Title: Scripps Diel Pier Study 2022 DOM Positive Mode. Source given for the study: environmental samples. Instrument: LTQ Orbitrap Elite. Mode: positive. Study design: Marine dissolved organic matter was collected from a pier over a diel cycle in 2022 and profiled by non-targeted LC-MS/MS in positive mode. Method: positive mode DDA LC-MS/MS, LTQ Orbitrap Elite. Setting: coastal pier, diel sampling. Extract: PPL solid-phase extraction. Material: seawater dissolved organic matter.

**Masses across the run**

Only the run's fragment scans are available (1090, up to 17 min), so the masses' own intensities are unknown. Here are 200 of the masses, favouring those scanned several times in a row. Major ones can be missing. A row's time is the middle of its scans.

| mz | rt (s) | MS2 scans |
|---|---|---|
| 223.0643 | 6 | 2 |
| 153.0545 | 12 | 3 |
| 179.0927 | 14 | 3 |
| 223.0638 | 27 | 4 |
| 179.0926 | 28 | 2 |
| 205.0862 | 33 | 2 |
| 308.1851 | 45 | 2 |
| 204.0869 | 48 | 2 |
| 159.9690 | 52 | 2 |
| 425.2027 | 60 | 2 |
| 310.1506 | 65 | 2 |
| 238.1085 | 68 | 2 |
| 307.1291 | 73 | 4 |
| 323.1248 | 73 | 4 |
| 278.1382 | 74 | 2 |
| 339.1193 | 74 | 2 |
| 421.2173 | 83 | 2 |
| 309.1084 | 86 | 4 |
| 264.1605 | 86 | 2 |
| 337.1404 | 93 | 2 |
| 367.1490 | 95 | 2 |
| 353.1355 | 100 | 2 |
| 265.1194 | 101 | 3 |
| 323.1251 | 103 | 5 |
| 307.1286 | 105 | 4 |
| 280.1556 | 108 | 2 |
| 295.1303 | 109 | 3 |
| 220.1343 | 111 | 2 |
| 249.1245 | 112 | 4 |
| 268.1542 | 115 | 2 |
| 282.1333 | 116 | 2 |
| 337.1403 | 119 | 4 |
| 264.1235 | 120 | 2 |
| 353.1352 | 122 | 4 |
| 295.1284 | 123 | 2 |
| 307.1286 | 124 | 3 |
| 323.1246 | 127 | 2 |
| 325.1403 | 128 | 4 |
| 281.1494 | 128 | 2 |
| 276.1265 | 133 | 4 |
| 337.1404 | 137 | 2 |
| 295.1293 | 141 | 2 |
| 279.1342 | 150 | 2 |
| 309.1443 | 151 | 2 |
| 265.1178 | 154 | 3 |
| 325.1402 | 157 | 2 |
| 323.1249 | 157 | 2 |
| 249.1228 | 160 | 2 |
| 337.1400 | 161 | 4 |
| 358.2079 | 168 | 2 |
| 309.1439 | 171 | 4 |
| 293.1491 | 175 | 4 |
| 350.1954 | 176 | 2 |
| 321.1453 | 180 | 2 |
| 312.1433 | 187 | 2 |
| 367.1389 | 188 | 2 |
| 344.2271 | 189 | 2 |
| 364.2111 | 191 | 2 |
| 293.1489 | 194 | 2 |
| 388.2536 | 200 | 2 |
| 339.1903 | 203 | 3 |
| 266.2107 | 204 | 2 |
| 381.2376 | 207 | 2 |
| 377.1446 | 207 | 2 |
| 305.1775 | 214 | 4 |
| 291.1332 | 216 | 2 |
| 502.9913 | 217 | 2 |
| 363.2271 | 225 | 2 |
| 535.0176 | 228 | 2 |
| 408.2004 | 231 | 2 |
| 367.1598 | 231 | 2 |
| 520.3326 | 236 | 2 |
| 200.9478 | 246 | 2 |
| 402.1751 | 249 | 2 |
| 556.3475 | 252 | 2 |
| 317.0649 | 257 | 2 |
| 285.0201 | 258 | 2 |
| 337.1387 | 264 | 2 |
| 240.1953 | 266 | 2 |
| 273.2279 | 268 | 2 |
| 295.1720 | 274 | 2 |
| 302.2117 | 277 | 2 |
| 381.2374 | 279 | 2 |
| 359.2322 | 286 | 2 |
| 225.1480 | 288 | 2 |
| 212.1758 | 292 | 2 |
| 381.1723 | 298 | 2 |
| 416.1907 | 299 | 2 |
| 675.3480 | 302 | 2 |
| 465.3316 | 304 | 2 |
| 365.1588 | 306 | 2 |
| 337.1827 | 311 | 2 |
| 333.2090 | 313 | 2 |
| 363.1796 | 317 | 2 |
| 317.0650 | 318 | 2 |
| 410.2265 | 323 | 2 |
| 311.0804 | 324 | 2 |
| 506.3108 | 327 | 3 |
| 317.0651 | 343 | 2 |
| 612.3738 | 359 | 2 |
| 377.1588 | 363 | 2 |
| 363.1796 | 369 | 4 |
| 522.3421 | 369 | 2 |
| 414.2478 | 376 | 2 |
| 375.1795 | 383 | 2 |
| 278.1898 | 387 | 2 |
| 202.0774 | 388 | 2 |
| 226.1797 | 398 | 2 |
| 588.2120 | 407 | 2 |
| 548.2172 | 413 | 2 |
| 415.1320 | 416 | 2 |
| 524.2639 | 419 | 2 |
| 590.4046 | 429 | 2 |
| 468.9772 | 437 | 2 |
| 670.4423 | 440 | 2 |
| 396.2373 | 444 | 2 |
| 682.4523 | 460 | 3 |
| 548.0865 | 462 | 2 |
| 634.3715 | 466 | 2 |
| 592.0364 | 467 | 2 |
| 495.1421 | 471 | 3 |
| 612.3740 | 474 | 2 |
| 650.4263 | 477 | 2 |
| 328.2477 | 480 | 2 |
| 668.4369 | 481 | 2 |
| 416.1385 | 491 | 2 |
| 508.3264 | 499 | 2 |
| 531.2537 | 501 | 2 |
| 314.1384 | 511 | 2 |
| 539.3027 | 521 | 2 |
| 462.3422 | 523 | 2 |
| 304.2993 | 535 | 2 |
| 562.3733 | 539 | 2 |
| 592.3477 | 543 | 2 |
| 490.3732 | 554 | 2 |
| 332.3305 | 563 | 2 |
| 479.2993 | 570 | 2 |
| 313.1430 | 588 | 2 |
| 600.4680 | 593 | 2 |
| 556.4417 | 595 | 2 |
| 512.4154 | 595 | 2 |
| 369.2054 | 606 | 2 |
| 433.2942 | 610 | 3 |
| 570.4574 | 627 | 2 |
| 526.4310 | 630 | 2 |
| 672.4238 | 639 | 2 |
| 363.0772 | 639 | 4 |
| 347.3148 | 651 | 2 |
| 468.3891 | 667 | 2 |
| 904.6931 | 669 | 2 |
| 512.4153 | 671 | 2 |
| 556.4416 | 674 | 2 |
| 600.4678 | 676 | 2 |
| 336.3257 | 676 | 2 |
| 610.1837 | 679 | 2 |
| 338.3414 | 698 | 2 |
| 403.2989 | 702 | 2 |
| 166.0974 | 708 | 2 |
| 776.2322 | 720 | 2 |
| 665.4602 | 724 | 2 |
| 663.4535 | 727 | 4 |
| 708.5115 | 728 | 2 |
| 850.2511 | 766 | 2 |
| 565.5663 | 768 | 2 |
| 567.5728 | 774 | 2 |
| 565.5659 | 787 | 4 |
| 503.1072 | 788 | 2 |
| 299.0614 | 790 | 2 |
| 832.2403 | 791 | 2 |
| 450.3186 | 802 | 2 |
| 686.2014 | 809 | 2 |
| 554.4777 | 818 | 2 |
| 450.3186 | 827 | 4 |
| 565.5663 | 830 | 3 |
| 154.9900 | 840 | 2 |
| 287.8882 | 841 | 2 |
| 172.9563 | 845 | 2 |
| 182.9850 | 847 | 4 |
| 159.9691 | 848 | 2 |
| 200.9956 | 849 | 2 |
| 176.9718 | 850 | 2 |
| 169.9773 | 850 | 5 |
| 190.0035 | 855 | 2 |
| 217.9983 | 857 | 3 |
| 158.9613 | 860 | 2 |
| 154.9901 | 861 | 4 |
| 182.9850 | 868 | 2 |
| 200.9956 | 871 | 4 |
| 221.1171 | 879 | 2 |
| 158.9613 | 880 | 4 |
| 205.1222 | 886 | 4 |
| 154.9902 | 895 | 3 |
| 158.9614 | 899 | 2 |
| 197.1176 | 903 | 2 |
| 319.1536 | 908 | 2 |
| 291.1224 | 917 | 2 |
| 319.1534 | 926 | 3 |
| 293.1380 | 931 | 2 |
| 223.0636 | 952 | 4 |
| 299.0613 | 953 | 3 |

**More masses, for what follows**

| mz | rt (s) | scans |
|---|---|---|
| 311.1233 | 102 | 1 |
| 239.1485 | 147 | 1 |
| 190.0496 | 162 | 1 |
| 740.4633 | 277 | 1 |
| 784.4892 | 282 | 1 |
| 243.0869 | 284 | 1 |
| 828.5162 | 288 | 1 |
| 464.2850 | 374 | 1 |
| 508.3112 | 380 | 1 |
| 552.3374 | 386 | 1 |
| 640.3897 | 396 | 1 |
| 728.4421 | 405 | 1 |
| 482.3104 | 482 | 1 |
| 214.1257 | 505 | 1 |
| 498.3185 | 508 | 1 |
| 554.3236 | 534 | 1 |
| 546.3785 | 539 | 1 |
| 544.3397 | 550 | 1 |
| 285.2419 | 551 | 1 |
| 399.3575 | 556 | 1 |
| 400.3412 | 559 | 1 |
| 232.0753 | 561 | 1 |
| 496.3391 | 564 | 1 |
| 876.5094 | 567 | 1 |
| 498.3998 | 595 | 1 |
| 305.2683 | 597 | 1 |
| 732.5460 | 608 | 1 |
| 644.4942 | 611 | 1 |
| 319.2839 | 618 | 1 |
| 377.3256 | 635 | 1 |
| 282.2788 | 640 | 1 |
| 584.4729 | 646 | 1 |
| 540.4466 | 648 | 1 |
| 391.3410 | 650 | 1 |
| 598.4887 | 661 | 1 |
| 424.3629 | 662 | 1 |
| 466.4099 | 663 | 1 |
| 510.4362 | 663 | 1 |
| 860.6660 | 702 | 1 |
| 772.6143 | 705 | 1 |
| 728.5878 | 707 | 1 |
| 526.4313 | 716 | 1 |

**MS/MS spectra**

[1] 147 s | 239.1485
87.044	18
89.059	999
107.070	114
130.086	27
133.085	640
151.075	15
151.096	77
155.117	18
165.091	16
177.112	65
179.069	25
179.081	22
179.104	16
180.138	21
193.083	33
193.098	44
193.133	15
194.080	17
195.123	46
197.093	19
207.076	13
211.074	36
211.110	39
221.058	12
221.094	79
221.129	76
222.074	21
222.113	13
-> Assigned ions: 133.085 C6H13O3+, 107.070 C4H11O3+, 89.059 C4H9O2+. [M+H]+ of C10H22O6, probably pentaethylene glycol, OCCOCCOCCOCCOCCO. (p = 0.82). Likely class: Organooxygen compounds.
Chance of each structure for C10H22O6 [M+H]+:
  pentaethylene glycol, OCCOCCOCCOCCOCCO (82%)
  something else (18%)

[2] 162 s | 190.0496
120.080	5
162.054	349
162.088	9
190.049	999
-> Precursor loses CO to 162.054. [M+H]+ of C10H7NO3; best candidate, uncertain: Kynurenic acid, O=C(O)c1cc(=O)c2ccccc2[nH]1. (p = 0.61).
Chance of each structure for C10H7NO3 [M+H]+:
  Kynurenic acid, O=C(O)c1cc(=O)c2ccccc2[nH]1 (61%)
  8-hydroxy-2-quinolinecarboxylic acid, O=C(O)c1ccc2cccc(O)c2n1 (5%)
  something else (34%)

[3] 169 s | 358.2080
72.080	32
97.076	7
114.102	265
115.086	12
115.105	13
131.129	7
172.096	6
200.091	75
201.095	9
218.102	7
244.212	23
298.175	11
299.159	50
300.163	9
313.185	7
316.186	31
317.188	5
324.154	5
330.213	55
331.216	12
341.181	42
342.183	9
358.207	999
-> Neutral losses: CO (carbon monoxide) to 330.213. Level 2: 3-[[(2S)-1-(4-carbamimidamidobutylamino)-4-methyl-1-oxopentan-2-yl]carbamoyl]oxirane-2-carboxylic acid | C15H27N5O5 | [M+H]+ | CC(C)CC(NC(=O)C1OC1C(=O)O)C(=O)NCCCCN=C(N)N Isomers are not excluded. Compound class: Organoheterocyclic compounds > Epoxides.

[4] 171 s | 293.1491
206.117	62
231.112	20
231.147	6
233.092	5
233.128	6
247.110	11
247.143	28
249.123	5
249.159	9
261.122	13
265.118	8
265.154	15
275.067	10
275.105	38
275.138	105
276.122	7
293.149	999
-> Precursor loses H2O to 275.138, CO to 265.154, CH4O to 261.122, CH2O2 to 247.143. Assigned ions: 275.138 C15H19N2O3+, 247.143 C14H19N2O2+, 206.117 C12H16NO2+. [M+H]+ of C15H20N2O4; best candidate, uncertain: Epiderstatin, CC1CC(C)C(O)=NC1=CC(=O)CC1CC(=O)N=C(O)C1. (p = 0.54).
Chance of each structure for C15H20N2O4 [M+H]+:
  Epiderstatin, CC1CC(C)C(O)=NC1=CC(=O)CC1CC(=O)N=C(O)C1 (54%)
  CC1(C)CC(=N)C(=C(O)CC2CC(=O)NC(=O)C2)C(=O)C1 (3%)
  something else (43%)

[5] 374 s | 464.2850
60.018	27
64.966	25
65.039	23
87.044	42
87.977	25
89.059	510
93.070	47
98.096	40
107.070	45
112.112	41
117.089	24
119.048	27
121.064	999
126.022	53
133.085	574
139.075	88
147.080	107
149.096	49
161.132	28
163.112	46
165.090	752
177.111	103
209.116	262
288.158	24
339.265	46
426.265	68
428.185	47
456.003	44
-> [M+NH4]+ of C22H38O9; best candidate, uncertain: OCCOCCOCCOCCOCCOCCOCCOCCOc1ccccc1. (p = 0.66). Likely class: Phenol ethers.
Chance of each structure for C22H38O9 [M+NH4]+:
  OCCOCCOCCOCCOCCOCCOCCOCCOc1ccccc1 (66%)
  something else (34%)

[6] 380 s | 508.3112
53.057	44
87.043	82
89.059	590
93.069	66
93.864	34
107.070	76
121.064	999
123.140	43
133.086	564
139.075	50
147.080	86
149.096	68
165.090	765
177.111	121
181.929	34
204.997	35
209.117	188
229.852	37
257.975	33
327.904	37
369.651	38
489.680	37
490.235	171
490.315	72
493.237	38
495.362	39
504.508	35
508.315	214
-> Fragments: 177.111 C8H17O4+, 165.090 C10H13O2+, 147.080 C10H11O+, 133.086 C6H13O3+, 121.064 C8H9O+, 89.059 C4H9O2+. [M+NH4]+ of C24H42O10, probably OCCOCCOCCOCCOCCOCCOCCOCCOCCOc1ccccc1. (p = 0.74). Likely class: Phenol ethers.
Chance of each structure for C24H42O10 [M+NH4]+:
  OCCOCCOCCOCCOCCOCCOCCOCCOCCOc1ccccc1 (74%)
  something else (26%)

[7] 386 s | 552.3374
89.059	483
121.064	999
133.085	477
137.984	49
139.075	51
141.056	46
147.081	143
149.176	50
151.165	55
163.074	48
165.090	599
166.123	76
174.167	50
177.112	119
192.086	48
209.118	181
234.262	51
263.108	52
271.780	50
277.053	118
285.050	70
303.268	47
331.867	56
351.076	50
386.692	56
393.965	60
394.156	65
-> Assigned ions: 165.090 C10H13O2+, 121.064 C8H9O+, 89.059 C4H9O2+. [M+NH4]+ of C26H46O11, probably OCCOCCOCCOCCOCCOCCOCCOCCOCCOCCOc1ccccc1. (p = 0.71). Likely class: Phenol ethers.
Chance of each structure for C26H46O11 [M+NH4]+:
  OCCOCCOCCOCCOCCOCCOCCOCCOCCOCCOc1ccccc1 (71%)
  something else (29%)

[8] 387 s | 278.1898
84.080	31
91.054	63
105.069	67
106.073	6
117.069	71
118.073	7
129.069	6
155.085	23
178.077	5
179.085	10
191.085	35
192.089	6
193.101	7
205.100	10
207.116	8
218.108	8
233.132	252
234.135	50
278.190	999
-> C20H23N, seen as [M+H]+. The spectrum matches Amitriptyline, CN(C)CCC=C1c2ccccc2CCc2ccccc21 (MSI level 2). Class: Benzenoids / Dibenzocycloheptenes.

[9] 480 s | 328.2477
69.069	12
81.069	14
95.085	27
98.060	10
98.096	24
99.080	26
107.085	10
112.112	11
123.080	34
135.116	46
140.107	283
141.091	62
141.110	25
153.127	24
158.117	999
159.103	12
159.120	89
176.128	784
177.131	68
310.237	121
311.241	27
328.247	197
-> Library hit: CC(C)CC1NC(=O)CCCCCCCC(C)OC(=O)CC1O; C18H33NO4; [M+H]+.

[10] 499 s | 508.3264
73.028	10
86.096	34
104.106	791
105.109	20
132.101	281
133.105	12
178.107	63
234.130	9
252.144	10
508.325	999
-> Likely CCC=CCC=CCC=CCC=CCC=CCC(=O)OCC(O)COC(OCC[N+](C)(C)C)C(=O)[O-] or a close isomer (C28H45NO7, [M+H]+). (p = 0.71)

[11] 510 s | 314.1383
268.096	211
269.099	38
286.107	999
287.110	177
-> Precursor loses C2H4 to 286.107, C2H6O to 268.096. Assigned product ions: 286.107 C16H16NO4+, 268.096 C16H14NO3+. [M+H]+ of C18H19NO4, probably Coumarin 314, CCOC(=O)c1cc2cc3c4c(c2oc1=O)CCCN4CCC3. (p = 0.86). Likely class: Coumarins and derivatives.
Chance of each structure for C18H19NO4 [M+H]+:
  Coumarin 314, CCOC(=O)c1cc2cc3c4c(c2oc1=O)CCCN4CCC3 (86%)
  something else (14%)

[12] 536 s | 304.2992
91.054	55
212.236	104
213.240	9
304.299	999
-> Benzododecinium, CCCCCCCCCCCC[N+](C)(C)Cc1ccccc1 or a close isomer (C21H38N, [M]+). (p = 0.97) Likely class: Benzene and substituted derivatives.

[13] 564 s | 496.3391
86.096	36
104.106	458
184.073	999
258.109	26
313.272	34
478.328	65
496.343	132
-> LPC 16:0, C24H50NO7P, [M+H]+; lysophosphatidylcholine by its class-specific fragments.

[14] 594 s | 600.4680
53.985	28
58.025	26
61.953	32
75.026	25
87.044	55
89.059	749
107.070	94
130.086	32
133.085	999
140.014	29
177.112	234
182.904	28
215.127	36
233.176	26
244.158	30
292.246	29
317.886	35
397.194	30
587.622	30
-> Fragments: 133.085 C6H13O3+, 89.059 C4H9O2+. Polidocanol, CCCCCCCCCCCCOCCOCCOCCOCCOCCOCCOCCOCCOCCO or a close isomer (C30H62O10, [M+NH4]+). (p = 0.91). Likely class: Organooxygen compounds.
Chance of each structure for C30H62O10 [M+NH4]+:
  Polidocanol, CCCCCCCCCCCCOCCOCCOCCOCCOCCOCCOCCOCCOCCO (42%)
  something else (58%)

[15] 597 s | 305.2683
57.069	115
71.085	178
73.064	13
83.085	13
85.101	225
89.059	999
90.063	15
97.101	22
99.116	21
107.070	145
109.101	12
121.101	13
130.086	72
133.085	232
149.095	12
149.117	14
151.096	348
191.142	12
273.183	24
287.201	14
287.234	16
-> Likely 2-[2-(2-undecoxyethoxy)ethoxy]ethanol, CCCCCCCCCCCOCCOCCOCCO or a close isomer (C17H36O4, [M+H]+). (p = 0.71) Likely class: Organooxygen compounds.

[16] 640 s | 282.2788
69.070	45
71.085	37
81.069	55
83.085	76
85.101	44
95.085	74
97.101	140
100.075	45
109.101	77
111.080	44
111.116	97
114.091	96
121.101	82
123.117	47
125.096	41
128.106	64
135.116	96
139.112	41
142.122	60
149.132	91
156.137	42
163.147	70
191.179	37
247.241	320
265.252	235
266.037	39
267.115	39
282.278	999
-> Precursor loses NH3 to 265.252, H2O + NH3 to 247.241. Peaks explained: 265.252 C18H33O+, 247.241 C18H31+, 135.116 C10H15+, 114.091 C6H12NO+, 111.116 C8H15+, 97.101 C7H13+. A weak lead: FA 18:1 amide, C18H35NO, [M+H]+. (p = 0.52)

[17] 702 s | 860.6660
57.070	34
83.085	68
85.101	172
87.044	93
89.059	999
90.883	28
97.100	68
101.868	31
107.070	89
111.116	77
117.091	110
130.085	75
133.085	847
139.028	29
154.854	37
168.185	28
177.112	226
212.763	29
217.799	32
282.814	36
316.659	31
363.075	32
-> [M+NH4]+ of C44H90O14; a weak lead is CCCCCCCCCCCCCCCCCCOCCOCCOCCOCCOCCOCCOCCOCCOCCOCCOCCOCCOCCO or something close to it. (p = 0.59) Likely class: Organooxygen compounds.

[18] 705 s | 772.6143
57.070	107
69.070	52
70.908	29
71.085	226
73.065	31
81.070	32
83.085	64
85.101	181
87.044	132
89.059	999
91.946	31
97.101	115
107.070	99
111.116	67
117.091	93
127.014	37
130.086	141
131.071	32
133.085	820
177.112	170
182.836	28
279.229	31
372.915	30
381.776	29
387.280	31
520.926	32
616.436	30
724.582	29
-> Fragment formulas: 133.085 C6H13O3+, 89.059 C4H9O2+. [M+NH4]+ of C40H82O12; a weak lead is CCCCCCCCCCCCCCCCCCOCCOCCOCCOCCOCCOCCOCCOCCOCCOCCOCCO or something close to it. (p = 0.57) Likely class: Organooxygen compounds.

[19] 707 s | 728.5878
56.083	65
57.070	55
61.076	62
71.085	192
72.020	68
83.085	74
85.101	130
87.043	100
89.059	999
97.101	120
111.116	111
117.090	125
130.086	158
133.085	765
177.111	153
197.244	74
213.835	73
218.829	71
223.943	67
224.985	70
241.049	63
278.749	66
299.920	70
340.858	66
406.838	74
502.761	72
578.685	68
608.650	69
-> [M+NH4]+ of C38H78O11; a weak lead is CCCCCCCCCCCCCCCCCCOCCOCCOCCOCCOCCOCCOCCOCCOCCOCCO or something close to it. (p = 0.50) Likely class: Organooxygen compounds.

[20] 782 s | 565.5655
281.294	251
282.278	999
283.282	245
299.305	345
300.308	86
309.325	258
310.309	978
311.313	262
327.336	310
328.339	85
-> Peaks explained: 310.309 C20H40NO+, 282.278 C18H36NO+. Likely N-[2-(hexadecanoylamino)ethyl]octadecanamide, CCCCCCCCCCCCCCCCCC(=O)NCCNC(=O)CCCCCCCCCCCCCCC or a close isomer (C36H72N2O2, [M+H]+). (p = 0.73) Likely class: Fatty Acyls.

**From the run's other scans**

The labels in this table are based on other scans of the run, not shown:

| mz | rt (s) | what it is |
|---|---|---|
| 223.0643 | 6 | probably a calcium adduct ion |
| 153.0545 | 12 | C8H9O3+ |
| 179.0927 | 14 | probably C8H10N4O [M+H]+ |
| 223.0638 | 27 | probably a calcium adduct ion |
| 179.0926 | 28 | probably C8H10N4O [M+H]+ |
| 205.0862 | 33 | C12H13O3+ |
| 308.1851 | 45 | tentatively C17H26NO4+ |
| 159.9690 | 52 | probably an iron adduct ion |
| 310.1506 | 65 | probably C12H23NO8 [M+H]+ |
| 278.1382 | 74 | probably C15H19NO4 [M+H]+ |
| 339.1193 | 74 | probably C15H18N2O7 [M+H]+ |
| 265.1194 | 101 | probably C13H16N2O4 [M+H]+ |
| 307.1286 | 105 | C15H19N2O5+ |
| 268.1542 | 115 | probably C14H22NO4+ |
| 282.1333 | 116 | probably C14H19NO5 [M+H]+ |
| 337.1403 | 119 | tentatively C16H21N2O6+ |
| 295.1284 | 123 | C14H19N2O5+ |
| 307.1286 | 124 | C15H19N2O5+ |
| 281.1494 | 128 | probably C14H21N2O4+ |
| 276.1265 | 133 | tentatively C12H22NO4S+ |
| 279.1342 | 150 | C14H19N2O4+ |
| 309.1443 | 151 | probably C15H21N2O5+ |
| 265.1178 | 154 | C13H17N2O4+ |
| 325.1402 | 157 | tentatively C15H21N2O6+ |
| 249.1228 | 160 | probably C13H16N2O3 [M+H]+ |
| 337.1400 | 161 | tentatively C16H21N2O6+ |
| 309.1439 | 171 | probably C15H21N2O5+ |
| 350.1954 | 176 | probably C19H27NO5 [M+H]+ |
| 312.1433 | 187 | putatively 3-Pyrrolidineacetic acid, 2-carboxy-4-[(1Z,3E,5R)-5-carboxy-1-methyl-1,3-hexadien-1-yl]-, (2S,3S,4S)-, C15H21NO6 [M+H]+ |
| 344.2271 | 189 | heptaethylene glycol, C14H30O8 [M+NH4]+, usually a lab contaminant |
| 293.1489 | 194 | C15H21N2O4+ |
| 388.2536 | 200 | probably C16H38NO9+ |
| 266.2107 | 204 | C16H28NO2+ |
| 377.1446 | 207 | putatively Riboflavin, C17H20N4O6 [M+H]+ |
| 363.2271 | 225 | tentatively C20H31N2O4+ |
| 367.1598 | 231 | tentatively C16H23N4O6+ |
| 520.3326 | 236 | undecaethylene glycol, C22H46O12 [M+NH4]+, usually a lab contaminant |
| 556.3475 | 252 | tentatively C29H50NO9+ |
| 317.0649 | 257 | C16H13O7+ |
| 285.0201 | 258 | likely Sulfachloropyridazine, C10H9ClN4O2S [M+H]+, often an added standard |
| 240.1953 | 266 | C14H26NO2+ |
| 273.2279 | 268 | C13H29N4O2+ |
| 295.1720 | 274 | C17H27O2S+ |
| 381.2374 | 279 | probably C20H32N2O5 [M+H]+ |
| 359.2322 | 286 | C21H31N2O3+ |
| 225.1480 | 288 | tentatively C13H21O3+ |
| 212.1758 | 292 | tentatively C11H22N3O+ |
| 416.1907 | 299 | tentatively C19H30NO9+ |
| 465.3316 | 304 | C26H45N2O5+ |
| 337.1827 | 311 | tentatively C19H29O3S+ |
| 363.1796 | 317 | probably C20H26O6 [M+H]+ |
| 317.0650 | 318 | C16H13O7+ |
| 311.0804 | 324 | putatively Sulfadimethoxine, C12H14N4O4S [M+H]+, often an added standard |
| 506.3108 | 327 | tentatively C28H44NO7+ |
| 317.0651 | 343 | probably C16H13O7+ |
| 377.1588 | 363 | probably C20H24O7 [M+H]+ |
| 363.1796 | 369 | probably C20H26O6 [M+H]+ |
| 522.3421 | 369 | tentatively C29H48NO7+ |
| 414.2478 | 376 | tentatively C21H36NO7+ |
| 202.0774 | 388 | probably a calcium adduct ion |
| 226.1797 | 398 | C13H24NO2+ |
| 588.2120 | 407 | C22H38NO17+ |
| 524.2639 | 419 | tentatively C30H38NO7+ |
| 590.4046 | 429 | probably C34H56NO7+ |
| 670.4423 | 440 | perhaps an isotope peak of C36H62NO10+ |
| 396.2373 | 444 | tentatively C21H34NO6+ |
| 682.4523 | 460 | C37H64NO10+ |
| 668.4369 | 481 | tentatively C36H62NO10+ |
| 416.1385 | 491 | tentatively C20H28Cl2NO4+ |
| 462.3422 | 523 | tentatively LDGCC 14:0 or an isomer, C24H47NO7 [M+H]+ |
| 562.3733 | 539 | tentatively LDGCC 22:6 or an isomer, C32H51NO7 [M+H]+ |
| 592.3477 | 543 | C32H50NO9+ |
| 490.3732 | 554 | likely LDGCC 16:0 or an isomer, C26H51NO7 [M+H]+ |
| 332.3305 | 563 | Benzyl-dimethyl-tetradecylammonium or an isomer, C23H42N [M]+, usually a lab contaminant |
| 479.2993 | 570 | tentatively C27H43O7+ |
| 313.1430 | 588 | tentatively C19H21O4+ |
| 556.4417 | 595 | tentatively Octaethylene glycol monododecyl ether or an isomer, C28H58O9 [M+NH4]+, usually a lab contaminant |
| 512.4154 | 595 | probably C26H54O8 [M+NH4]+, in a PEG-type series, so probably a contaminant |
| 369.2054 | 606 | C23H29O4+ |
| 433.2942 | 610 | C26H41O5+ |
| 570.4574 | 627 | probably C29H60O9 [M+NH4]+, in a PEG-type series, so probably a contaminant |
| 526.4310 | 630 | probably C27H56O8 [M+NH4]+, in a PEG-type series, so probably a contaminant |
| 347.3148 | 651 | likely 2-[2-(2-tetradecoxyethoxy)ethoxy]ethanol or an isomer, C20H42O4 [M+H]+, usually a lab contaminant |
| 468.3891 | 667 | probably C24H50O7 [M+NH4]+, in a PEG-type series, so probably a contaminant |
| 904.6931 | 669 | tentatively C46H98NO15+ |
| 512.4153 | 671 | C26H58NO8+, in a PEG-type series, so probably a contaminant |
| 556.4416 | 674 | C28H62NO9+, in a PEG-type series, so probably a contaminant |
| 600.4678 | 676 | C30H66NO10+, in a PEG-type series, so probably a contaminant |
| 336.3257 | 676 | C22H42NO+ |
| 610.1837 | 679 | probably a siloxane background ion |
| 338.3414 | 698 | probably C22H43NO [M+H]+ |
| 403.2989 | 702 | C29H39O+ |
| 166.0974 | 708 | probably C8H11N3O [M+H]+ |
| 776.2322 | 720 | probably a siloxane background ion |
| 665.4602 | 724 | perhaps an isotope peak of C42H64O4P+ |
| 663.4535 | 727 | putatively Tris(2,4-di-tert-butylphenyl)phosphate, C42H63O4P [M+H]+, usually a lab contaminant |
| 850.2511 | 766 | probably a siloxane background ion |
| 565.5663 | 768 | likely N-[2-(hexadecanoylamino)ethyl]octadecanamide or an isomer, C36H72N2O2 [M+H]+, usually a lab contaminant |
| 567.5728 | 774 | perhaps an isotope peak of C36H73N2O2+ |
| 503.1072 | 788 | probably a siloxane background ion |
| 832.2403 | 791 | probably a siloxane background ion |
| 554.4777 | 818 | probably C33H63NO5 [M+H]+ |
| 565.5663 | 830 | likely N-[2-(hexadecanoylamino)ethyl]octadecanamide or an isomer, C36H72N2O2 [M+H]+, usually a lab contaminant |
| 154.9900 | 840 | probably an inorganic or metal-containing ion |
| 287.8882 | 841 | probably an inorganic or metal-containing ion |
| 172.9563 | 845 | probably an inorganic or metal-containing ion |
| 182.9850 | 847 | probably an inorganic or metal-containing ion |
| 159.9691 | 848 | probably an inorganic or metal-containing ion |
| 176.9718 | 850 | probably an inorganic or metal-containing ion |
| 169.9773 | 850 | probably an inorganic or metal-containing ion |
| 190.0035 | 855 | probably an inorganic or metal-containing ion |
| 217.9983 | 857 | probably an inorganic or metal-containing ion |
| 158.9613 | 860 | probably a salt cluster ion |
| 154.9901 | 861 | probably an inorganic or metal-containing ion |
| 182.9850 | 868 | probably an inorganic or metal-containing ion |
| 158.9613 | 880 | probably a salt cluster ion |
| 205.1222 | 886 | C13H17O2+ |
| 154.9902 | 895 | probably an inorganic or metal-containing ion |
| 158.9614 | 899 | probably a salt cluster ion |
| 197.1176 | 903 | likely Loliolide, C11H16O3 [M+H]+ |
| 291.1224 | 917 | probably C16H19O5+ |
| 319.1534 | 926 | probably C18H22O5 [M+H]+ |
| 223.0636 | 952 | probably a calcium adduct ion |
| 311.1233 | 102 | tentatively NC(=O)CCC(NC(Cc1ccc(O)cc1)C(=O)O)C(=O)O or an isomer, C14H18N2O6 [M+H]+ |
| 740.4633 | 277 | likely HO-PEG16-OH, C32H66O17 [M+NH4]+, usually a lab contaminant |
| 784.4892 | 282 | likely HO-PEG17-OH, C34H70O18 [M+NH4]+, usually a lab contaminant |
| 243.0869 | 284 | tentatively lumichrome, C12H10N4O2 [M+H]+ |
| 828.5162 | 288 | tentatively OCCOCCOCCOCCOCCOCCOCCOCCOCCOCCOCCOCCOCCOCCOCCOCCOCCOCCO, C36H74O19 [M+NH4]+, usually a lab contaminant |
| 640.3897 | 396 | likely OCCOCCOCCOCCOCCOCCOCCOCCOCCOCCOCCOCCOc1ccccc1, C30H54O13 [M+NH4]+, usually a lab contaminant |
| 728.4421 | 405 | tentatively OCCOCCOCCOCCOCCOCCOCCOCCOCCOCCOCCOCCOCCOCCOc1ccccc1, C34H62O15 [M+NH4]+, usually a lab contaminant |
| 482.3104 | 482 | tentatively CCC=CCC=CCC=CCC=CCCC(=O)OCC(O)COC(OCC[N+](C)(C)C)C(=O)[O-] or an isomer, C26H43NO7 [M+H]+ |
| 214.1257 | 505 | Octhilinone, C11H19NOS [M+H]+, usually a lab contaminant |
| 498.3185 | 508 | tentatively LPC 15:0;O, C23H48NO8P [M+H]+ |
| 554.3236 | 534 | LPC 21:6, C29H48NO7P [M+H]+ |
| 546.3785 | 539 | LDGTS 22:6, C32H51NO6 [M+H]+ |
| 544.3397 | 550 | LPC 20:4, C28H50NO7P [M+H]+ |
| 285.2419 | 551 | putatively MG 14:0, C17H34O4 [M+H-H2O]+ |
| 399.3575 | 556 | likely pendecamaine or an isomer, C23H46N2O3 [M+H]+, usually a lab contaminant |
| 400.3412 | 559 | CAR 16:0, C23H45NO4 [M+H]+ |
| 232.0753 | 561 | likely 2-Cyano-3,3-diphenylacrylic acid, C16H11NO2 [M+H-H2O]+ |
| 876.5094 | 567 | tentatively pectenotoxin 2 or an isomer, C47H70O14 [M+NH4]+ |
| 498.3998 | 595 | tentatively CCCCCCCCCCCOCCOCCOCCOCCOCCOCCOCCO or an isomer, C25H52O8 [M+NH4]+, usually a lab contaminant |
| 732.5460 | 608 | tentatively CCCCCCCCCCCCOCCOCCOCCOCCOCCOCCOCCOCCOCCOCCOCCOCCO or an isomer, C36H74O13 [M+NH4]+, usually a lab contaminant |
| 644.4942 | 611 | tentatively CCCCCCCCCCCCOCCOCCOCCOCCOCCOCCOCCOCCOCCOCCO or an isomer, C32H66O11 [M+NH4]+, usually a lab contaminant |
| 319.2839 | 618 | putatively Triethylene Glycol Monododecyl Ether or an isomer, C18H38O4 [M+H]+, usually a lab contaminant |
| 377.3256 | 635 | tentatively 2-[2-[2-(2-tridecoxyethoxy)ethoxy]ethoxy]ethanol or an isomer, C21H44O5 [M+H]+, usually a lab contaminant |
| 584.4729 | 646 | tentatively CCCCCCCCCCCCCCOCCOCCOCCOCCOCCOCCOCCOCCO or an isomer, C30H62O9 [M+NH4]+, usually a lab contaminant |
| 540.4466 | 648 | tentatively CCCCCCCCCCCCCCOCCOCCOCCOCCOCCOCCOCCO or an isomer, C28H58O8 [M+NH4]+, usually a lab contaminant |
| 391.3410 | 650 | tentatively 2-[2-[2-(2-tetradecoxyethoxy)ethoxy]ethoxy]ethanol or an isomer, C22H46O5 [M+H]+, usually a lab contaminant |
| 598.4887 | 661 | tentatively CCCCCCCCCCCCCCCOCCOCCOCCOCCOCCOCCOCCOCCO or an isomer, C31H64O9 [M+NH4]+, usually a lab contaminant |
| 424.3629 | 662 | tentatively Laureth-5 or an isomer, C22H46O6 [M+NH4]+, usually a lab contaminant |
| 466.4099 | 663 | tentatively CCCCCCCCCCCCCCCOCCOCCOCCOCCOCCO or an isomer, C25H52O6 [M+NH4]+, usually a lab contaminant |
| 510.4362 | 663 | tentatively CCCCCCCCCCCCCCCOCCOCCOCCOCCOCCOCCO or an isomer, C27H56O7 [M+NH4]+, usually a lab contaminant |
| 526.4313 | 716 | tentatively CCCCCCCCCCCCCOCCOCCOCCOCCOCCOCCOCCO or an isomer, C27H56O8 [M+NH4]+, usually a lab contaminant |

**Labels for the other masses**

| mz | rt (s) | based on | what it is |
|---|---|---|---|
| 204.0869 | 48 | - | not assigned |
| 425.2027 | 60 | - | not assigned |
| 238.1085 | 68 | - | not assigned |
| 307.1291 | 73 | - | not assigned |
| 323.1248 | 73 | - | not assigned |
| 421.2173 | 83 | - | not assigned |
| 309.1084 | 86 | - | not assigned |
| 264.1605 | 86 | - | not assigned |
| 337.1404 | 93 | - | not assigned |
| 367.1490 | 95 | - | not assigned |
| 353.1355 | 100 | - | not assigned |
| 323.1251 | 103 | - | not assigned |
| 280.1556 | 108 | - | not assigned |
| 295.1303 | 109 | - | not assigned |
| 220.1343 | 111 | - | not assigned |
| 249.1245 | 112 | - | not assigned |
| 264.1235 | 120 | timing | probably [M+H-H2O]+ of the molecule that gives 282.1333 (C14H19NO5) |
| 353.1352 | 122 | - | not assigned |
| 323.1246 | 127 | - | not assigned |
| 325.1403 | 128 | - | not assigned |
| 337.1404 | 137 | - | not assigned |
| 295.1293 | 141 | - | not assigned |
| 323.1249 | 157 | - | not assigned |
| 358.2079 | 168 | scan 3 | putatively 3-[[(2S)-1-(4-carbamimidamidobutylamino)-4-methyl-1-oxopentan-2-yl]carbamoyl]oxirane-2-carboxylic acid or an isomer, C15H27N5O5 [M+H]+, usually a lab contaminant |
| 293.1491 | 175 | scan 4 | tentatively Epiderstatin, C15H20N2O4 [M+H]+ |
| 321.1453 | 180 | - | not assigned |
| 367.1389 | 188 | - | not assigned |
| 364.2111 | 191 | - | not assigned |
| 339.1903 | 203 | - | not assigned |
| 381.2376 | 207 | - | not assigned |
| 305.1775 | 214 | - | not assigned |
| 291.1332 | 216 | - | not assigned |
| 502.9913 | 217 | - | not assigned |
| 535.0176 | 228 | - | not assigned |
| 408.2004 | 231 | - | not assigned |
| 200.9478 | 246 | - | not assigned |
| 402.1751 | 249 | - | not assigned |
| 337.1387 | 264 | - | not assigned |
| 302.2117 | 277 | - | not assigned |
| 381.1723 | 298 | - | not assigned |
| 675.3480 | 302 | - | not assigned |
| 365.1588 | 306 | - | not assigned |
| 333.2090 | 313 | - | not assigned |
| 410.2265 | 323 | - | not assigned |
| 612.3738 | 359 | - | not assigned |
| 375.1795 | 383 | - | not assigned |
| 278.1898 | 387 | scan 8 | putatively Amitriptyline, C20H23N [M+H]+ |
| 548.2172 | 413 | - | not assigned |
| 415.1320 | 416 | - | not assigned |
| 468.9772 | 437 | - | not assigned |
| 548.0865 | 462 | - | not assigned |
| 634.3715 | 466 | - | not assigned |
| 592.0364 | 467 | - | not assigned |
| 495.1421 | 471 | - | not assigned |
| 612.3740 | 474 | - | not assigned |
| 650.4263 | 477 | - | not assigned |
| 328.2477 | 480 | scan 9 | putatively CC(C)CC1NC(=O)CCCCCCCC(C)OC(=O)CC1O, C18H33NO4 [M+H]+ |
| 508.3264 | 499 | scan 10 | likely CCC=CCC=CCC=CCC=CCC=CCC(=O)OCC(O)COC(OCC[N+](C)(C)C)C(=O)[O-] or an isomer, C28H45NO7 [M+H]+ |
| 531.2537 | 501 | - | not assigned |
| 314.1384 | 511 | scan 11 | likely Coumarin 314, C18H19NO4 [M+H]+, usually a lab contaminant |
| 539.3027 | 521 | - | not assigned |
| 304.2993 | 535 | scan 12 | Benzododecinium or an isomer, C21H38N [M]+, usually a lab contaminant |
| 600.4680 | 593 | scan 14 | Polidocanol or an isomer, C30H62O10 [M+NH4]+, usually a lab contaminant |
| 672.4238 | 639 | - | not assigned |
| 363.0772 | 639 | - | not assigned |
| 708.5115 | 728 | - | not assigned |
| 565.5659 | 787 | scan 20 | likely N-[2-(hexadecanoylamino)ethyl]octadecanamide or an isomer, C36H72N2O2 [M+H]+, usually a lab contaminant |
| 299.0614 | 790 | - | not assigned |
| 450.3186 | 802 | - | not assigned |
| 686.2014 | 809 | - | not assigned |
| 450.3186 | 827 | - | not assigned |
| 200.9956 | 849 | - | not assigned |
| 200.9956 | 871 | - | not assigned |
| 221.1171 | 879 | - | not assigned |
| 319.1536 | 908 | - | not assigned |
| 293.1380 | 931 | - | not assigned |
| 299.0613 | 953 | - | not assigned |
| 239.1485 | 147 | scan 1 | likely pentaethylene glycol, C10H22O6 [M+H]+, usually a lab contaminant |
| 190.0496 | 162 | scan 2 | tentatively Kynurenic acid, C10H7NO3 [M+H]+ |
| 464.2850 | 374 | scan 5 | tentatively OCCOCCOCCOCCOCCOCCOCCOCCOc1ccccc1, C22H38O9 [M+NH4]+, usually a lab contaminant |
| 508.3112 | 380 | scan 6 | likely OCCOCCOCCOCCOCCOCCOCCOCCOCCOc1ccccc1, C24H42O10 [M+NH4]+, usually a lab contaminant |
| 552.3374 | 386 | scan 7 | likely OCCOCCOCCOCCOCCOCCOCCOCCOCCOCCOc1ccccc1, C26H46O11 [M+NH4]+, usually a lab contaminant |
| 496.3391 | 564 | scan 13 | LPC 16:0, C24H50NO7P [M+H]+ |
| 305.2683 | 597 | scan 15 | likely 2-[2-(2-undecoxyethoxy)ethoxy]ethanol or an isomer, C17H36O4 [M+H]+, usually a lab contaminant |
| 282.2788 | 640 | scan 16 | tentatively FA 18:1 amide, C18H35NO [M+H]+, usually a lab contaminant |
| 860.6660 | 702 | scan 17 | tentatively CCCCCCCCCCCCCCCCCCOCCOCCOCCOCCOCCOCCOCCOCCOCCOCCOCCOCCOCCO or an isomer, C44H90O14 [M+NH4]+, usually a lab contaminant |
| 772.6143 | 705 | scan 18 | tentatively CCCCCCCCCCCCCCCCCCOCCOCCOCCOCCOCCOCCOCCOCCOCCOCCOCCO or an isomer, C40H82O12 [M+NH4]+, usually a lab contaminant |
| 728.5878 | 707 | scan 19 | tentatively CCCCCCCCCCCCCCCCCCOCCOCCOCCOCCOCCOCCOCCOCCOCCOCCO or an isomer, C38H78O11 [M+NH4]+, usually a lab contaminant |

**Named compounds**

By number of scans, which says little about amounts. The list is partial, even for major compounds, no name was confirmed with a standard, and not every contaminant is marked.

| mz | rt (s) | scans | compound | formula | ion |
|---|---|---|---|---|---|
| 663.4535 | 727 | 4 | putatively Tris(2,4-di-tert-butylphenyl)phosphate, usually a lab contaminant | C42H63O4P | [M+H]+ |
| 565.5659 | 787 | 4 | likely N-[2-(hexadecanoylamino)ethyl]octadecanamide or an isomer, usually a lab contaminant | C36H72N2O2 | [M+H]+ |
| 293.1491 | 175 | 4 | tentatively Epiderstatin | C15H20N2O4 | [M+H]+ |
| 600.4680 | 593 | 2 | Polidocanol or an isomer, usually a lab contaminant | C30H62O10 | [M+NH4]+ |
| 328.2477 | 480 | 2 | putatively CC(C)CC1NC(=O)CCCCCCCC(C)OC(=O)CC1O | C18H33NO4 | [M+H]+ |
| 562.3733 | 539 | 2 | tentatively LDGCC 22:6 or an isomer | C32H51NO7 | [M+H]+ |
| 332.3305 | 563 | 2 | Benzyl-dimethyl-tetradecylammonium or an isomer, usually a lab contaminant | C23H42N | [M]+ |
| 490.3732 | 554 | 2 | likely LDGCC 16:0 or an isomer | C26H51NO7 | [M+H]+ |
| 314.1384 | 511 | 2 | likely Coumarin 314, usually a lab contaminant | C18H19NO4 | [M+H]+ |
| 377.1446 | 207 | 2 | putatively Riboflavin | C17H20N4O6 | [M+H]+ |
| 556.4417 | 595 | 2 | tentatively Octaethylene glycol monododecyl ether or an isomer, usually a lab contaminant | C28H58O9 | [M+NH4]+ |
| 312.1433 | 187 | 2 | putatively 3-Pyrrolidineacetic acid, 2-carboxy-4-[(1Z,3E,5R)-5-carboxy-1-methyl-1,3-hexadien-1-yl]-, (2S,3S,4S)- | C15H21NO6 | [M+H]+ |
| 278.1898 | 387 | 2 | putatively Amitriptyline | C20H23N | [M+H]+ |
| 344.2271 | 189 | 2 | heptaethylene glycol, usually a lab contaminant | C14H30O8 | [M+NH4]+ |
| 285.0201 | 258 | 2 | likely Sulfachloropyridazine, often an added standard | C10H9ClN4O2S | [M+H]+ |
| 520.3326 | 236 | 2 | undecaethylene glycol, usually a lab contaminant | C22H46O12 | [M+NH4]+ |
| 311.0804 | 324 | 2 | putatively Sulfadimethoxine, often an added standard | C12H14N4O4S | [M+H]+ |
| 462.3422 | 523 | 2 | tentatively LDGCC 14:0 or an isomer | C24H47NO7 | [M+H]+ |
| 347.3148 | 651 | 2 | likely 2-[2-(2-tetradecoxyethoxy)ethoxy]ethanol or an isomer, usually a lab contaminant | C20H42O4 | [M+H]+ |
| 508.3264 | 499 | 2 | likely CCC=CCC=CCC=CCC=CCC=CCC(=O)OCC(O)COC(OCC[N+](C)(C)C)C(=O)[O-] or an isomer | C28H45NO7 | [M+H]+ |
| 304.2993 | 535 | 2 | Benzododecinium or an isomer, usually a lab contaminant | C21H38N | [M]+ |
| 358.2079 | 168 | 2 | putatively 3-[[(2S)-1-(4-carbamimidamidobutylamino)-4-methyl-1-oxopentan-2-yl]carbamoyl]oxirane-2-carboxylic acid or an isomer, usually a lab contaminant | C15H27N5O5 | [M+H]+ |
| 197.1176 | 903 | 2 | likely Loliolide | C11H16O3 | [M+H]+ |
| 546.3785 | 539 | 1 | LDGTS 22:6 | C32H51NO6 | [M+H]+ |
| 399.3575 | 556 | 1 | likely pendecamaine or an isomer, usually a lab contaminant | C23H46N2O3 | [M+H]+ |
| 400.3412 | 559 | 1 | CAR 16:0 | C23H45NO4 | [M+H]+ |
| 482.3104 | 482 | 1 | tentatively CCC=CCC=CCC=CCC=CCCC(=O)OCC(O)COC(OCC[N+](C)(C)C)C(=O)[O-] or an isomer | C26H43NO7 | [M+H]+ |
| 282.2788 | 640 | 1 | tentatively FA 18:1 amide, usually a lab contaminant | C18H35NO | [M+H]+ |
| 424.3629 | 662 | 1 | tentatively Laureth-5 or an isomer, usually a lab contaminant | C22H46O6 | [M+NH4]+ |
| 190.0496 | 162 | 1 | tentatively Kynurenic acid | C10H7NO3 | [M+H]+ |
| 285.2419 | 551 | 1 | putatively MG 14:0 | C17H34O4 | [M+H-H2O]+ |
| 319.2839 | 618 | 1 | putatively Triethylene Glycol Monododecyl Ether or an isomer, usually a lab contaminant | C18H38O4 | [M+H]+ |
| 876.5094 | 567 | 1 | tentatively pectenotoxin 2 or an isomer | C47H70O14 | [M+NH4]+ |
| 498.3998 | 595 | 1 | tentatively CCCCCCCCCCCOCCOCCOCCOCCOCCOCCOCCO or an isomer, usually a lab contaminant | C25H52O8 | [M+NH4]+ |
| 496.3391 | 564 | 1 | LPC 16:0 | C24H50NO7P | [M+H]+ |
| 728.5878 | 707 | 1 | tentatively CCCCCCCCCCCCCCCCCCOCCOCCOCCOCCOCCOCCOCCOCCOCCOCCO or an isomer, usually a lab contaminant | C38H78O11 | [M+NH4]+ |
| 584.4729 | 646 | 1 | tentatively CCCCCCCCCCCCCCOCCOCCOCCOCCOCCOCCOCCOCCO or an isomer, usually a lab contaminant | C30H62O9 | [M+NH4]+ |
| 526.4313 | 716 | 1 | tentatively CCCCCCCCCCCCCOCCOCCOCCOCCOCCOCCOCCO or an isomer, usually a lab contaminant | C27H56O8 | [M+NH4]+ |
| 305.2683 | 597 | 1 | likely 2-[2-(2-undecoxyethoxy)ethoxy]ethanol or an isomer, usually a lab contaminant | C17H36O4 | [M+H]+ |
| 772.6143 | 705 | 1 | tentatively CCCCCCCCCCCCCCCCCCOCCOCCOCCOCCOCCOCCOCCOCCOCCOCCOCCO or an isomer, usually a lab contaminant | C40H82O12 | [M+NH4]+ |
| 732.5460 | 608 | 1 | tentatively CCCCCCCCCCCCOCCOCCOCCOCCOCCOCCOCCOCCOCCOCCOCCOCCO or an isomer, usually a lab contaminant | C36H74O13 | [M+NH4]+ |
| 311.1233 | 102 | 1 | tentatively NC(=O)CCC(NC(Cc1ccc(O)cc1)C(=O)O)C(=O)O or an isomer | C14H18N2O6 | [M+H]+ |
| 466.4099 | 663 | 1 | tentatively CCCCCCCCCCCCCCCOCCOCCOCCOCCOCCO or an isomer, usually a lab contaminant | C25H52O6 | [M+NH4]+ |
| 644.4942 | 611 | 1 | tentatively CCCCCCCCCCCCOCCOCCOCCOCCOCCOCCOCCOCCOCCOCCO or an isomer, usually a lab contaminant | C32H66O11 | [M+NH4]+ |
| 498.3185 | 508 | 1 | tentatively LPC 15:0;O | C23H48NO8P | [M+H]+ |
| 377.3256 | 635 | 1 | tentatively 2-[2-[2-(2-tridecoxyethoxy)ethoxy]ethoxy]ethanol or an isomer, usually a lab contaminant | C21H44O5 | [M+H]+ |
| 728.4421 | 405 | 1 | tentatively OCCOCCOCCOCCOCCOCCOCCOCCOCCOCCOCCOCCOCCOCCOc1ccccc1, usually a lab contaminant | C34H62O15 | [M+NH4]+ |
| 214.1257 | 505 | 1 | Octhilinone, usually a lab contaminant | C11H19NOS | [M+H]+ |
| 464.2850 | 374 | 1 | tentatively OCCOCCOCCOCCOCCOCCOCCOCCOc1ccccc1, usually a lab contaminant | C22H38O9 | [M+NH4]+ |
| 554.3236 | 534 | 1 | LPC 21:6 | C29H48NO7P | [M+H]+ |
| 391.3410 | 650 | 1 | tentatively 2-[2-[2-(2-tetradecoxyethoxy)ethoxy]ethoxy]ethanol or an isomer, usually a lab contaminant | C22H46O5 | [M+H]+ |
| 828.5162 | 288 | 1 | tentatively OCCOCCOCCOCCOCCOCCOCCOCCOCCOCCOCCOCCOCCOCCOCCOCCOCCOCCO, usually a lab contaminant | C36H74O19 | [M+NH4]+ |
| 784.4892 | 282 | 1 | likely HO-PEG17-OH, usually a lab contaminant | C34H70O18 | [M+NH4]+ |
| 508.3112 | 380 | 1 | likely OCCOCCOCCOCCOCCOCCOCCOCCOCCOc1ccccc1, usually a lab contaminant | C24H42O10 | [M+NH4]+ |
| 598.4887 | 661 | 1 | tentatively CCCCCCCCCCCCCCCOCCOCCOCCOCCOCCOCCOCCOCCO or an isomer, usually a lab contaminant | C31H64O9 | [M+NH4]+ |
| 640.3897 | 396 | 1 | likely OCCOCCOCCOCCOCCOCCOCCOCCOCCOCCOCCOCCOc1ccccc1, usually a lab contaminant | C30H54O13 | [M+NH4]+ |
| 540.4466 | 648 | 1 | tentatively CCCCCCCCCCCCCCOCCOCCOCCOCCOCCOCCOCCO or an isomer, usually a lab contaminant | C28H58O8 | [M+NH4]+ |
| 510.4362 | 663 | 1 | tentatively CCCCCCCCCCCCCCCOCCOCCOCCOCCOCCOCCO or an isomer, usually a lab contaminant | C27H56O7 | [M+NH4]+ |
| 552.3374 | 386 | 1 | likely OCCOCCOCCOCCOCCOCCOCCOCCOCCOCCOc1ccccc1, usually a lab contaminant | C26H46O11 | [M+NH4]+ |
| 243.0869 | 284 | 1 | tentatively lumichrome | C12H10N4O2 | [M+H]+ |
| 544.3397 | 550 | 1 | LPC 20:4 | C28H50NO7P | [M+H]+ |
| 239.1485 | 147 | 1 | likely pentaethylene glycol, usually a lab contaminant | C10H22O6 | [M+H]+ |
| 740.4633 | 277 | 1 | likely HO-PEG16-OH, usually a lab contaminant | C32H66O17 | [M+NH4]+ |
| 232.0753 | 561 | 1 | likely 2-Cyano-3,3-diphenylacrylic acid | C16H11NO2 | [M+H-H2O]+ |
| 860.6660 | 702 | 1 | tentatively CCCCCCCCCCCCCCCCCCOCCOCCOCCOCCOCCOCCOCCOCCOCCOCCOCCOCCOCCO or an isomer, usually a lab contaminant | C44H90O14 | [M+NH4]+ |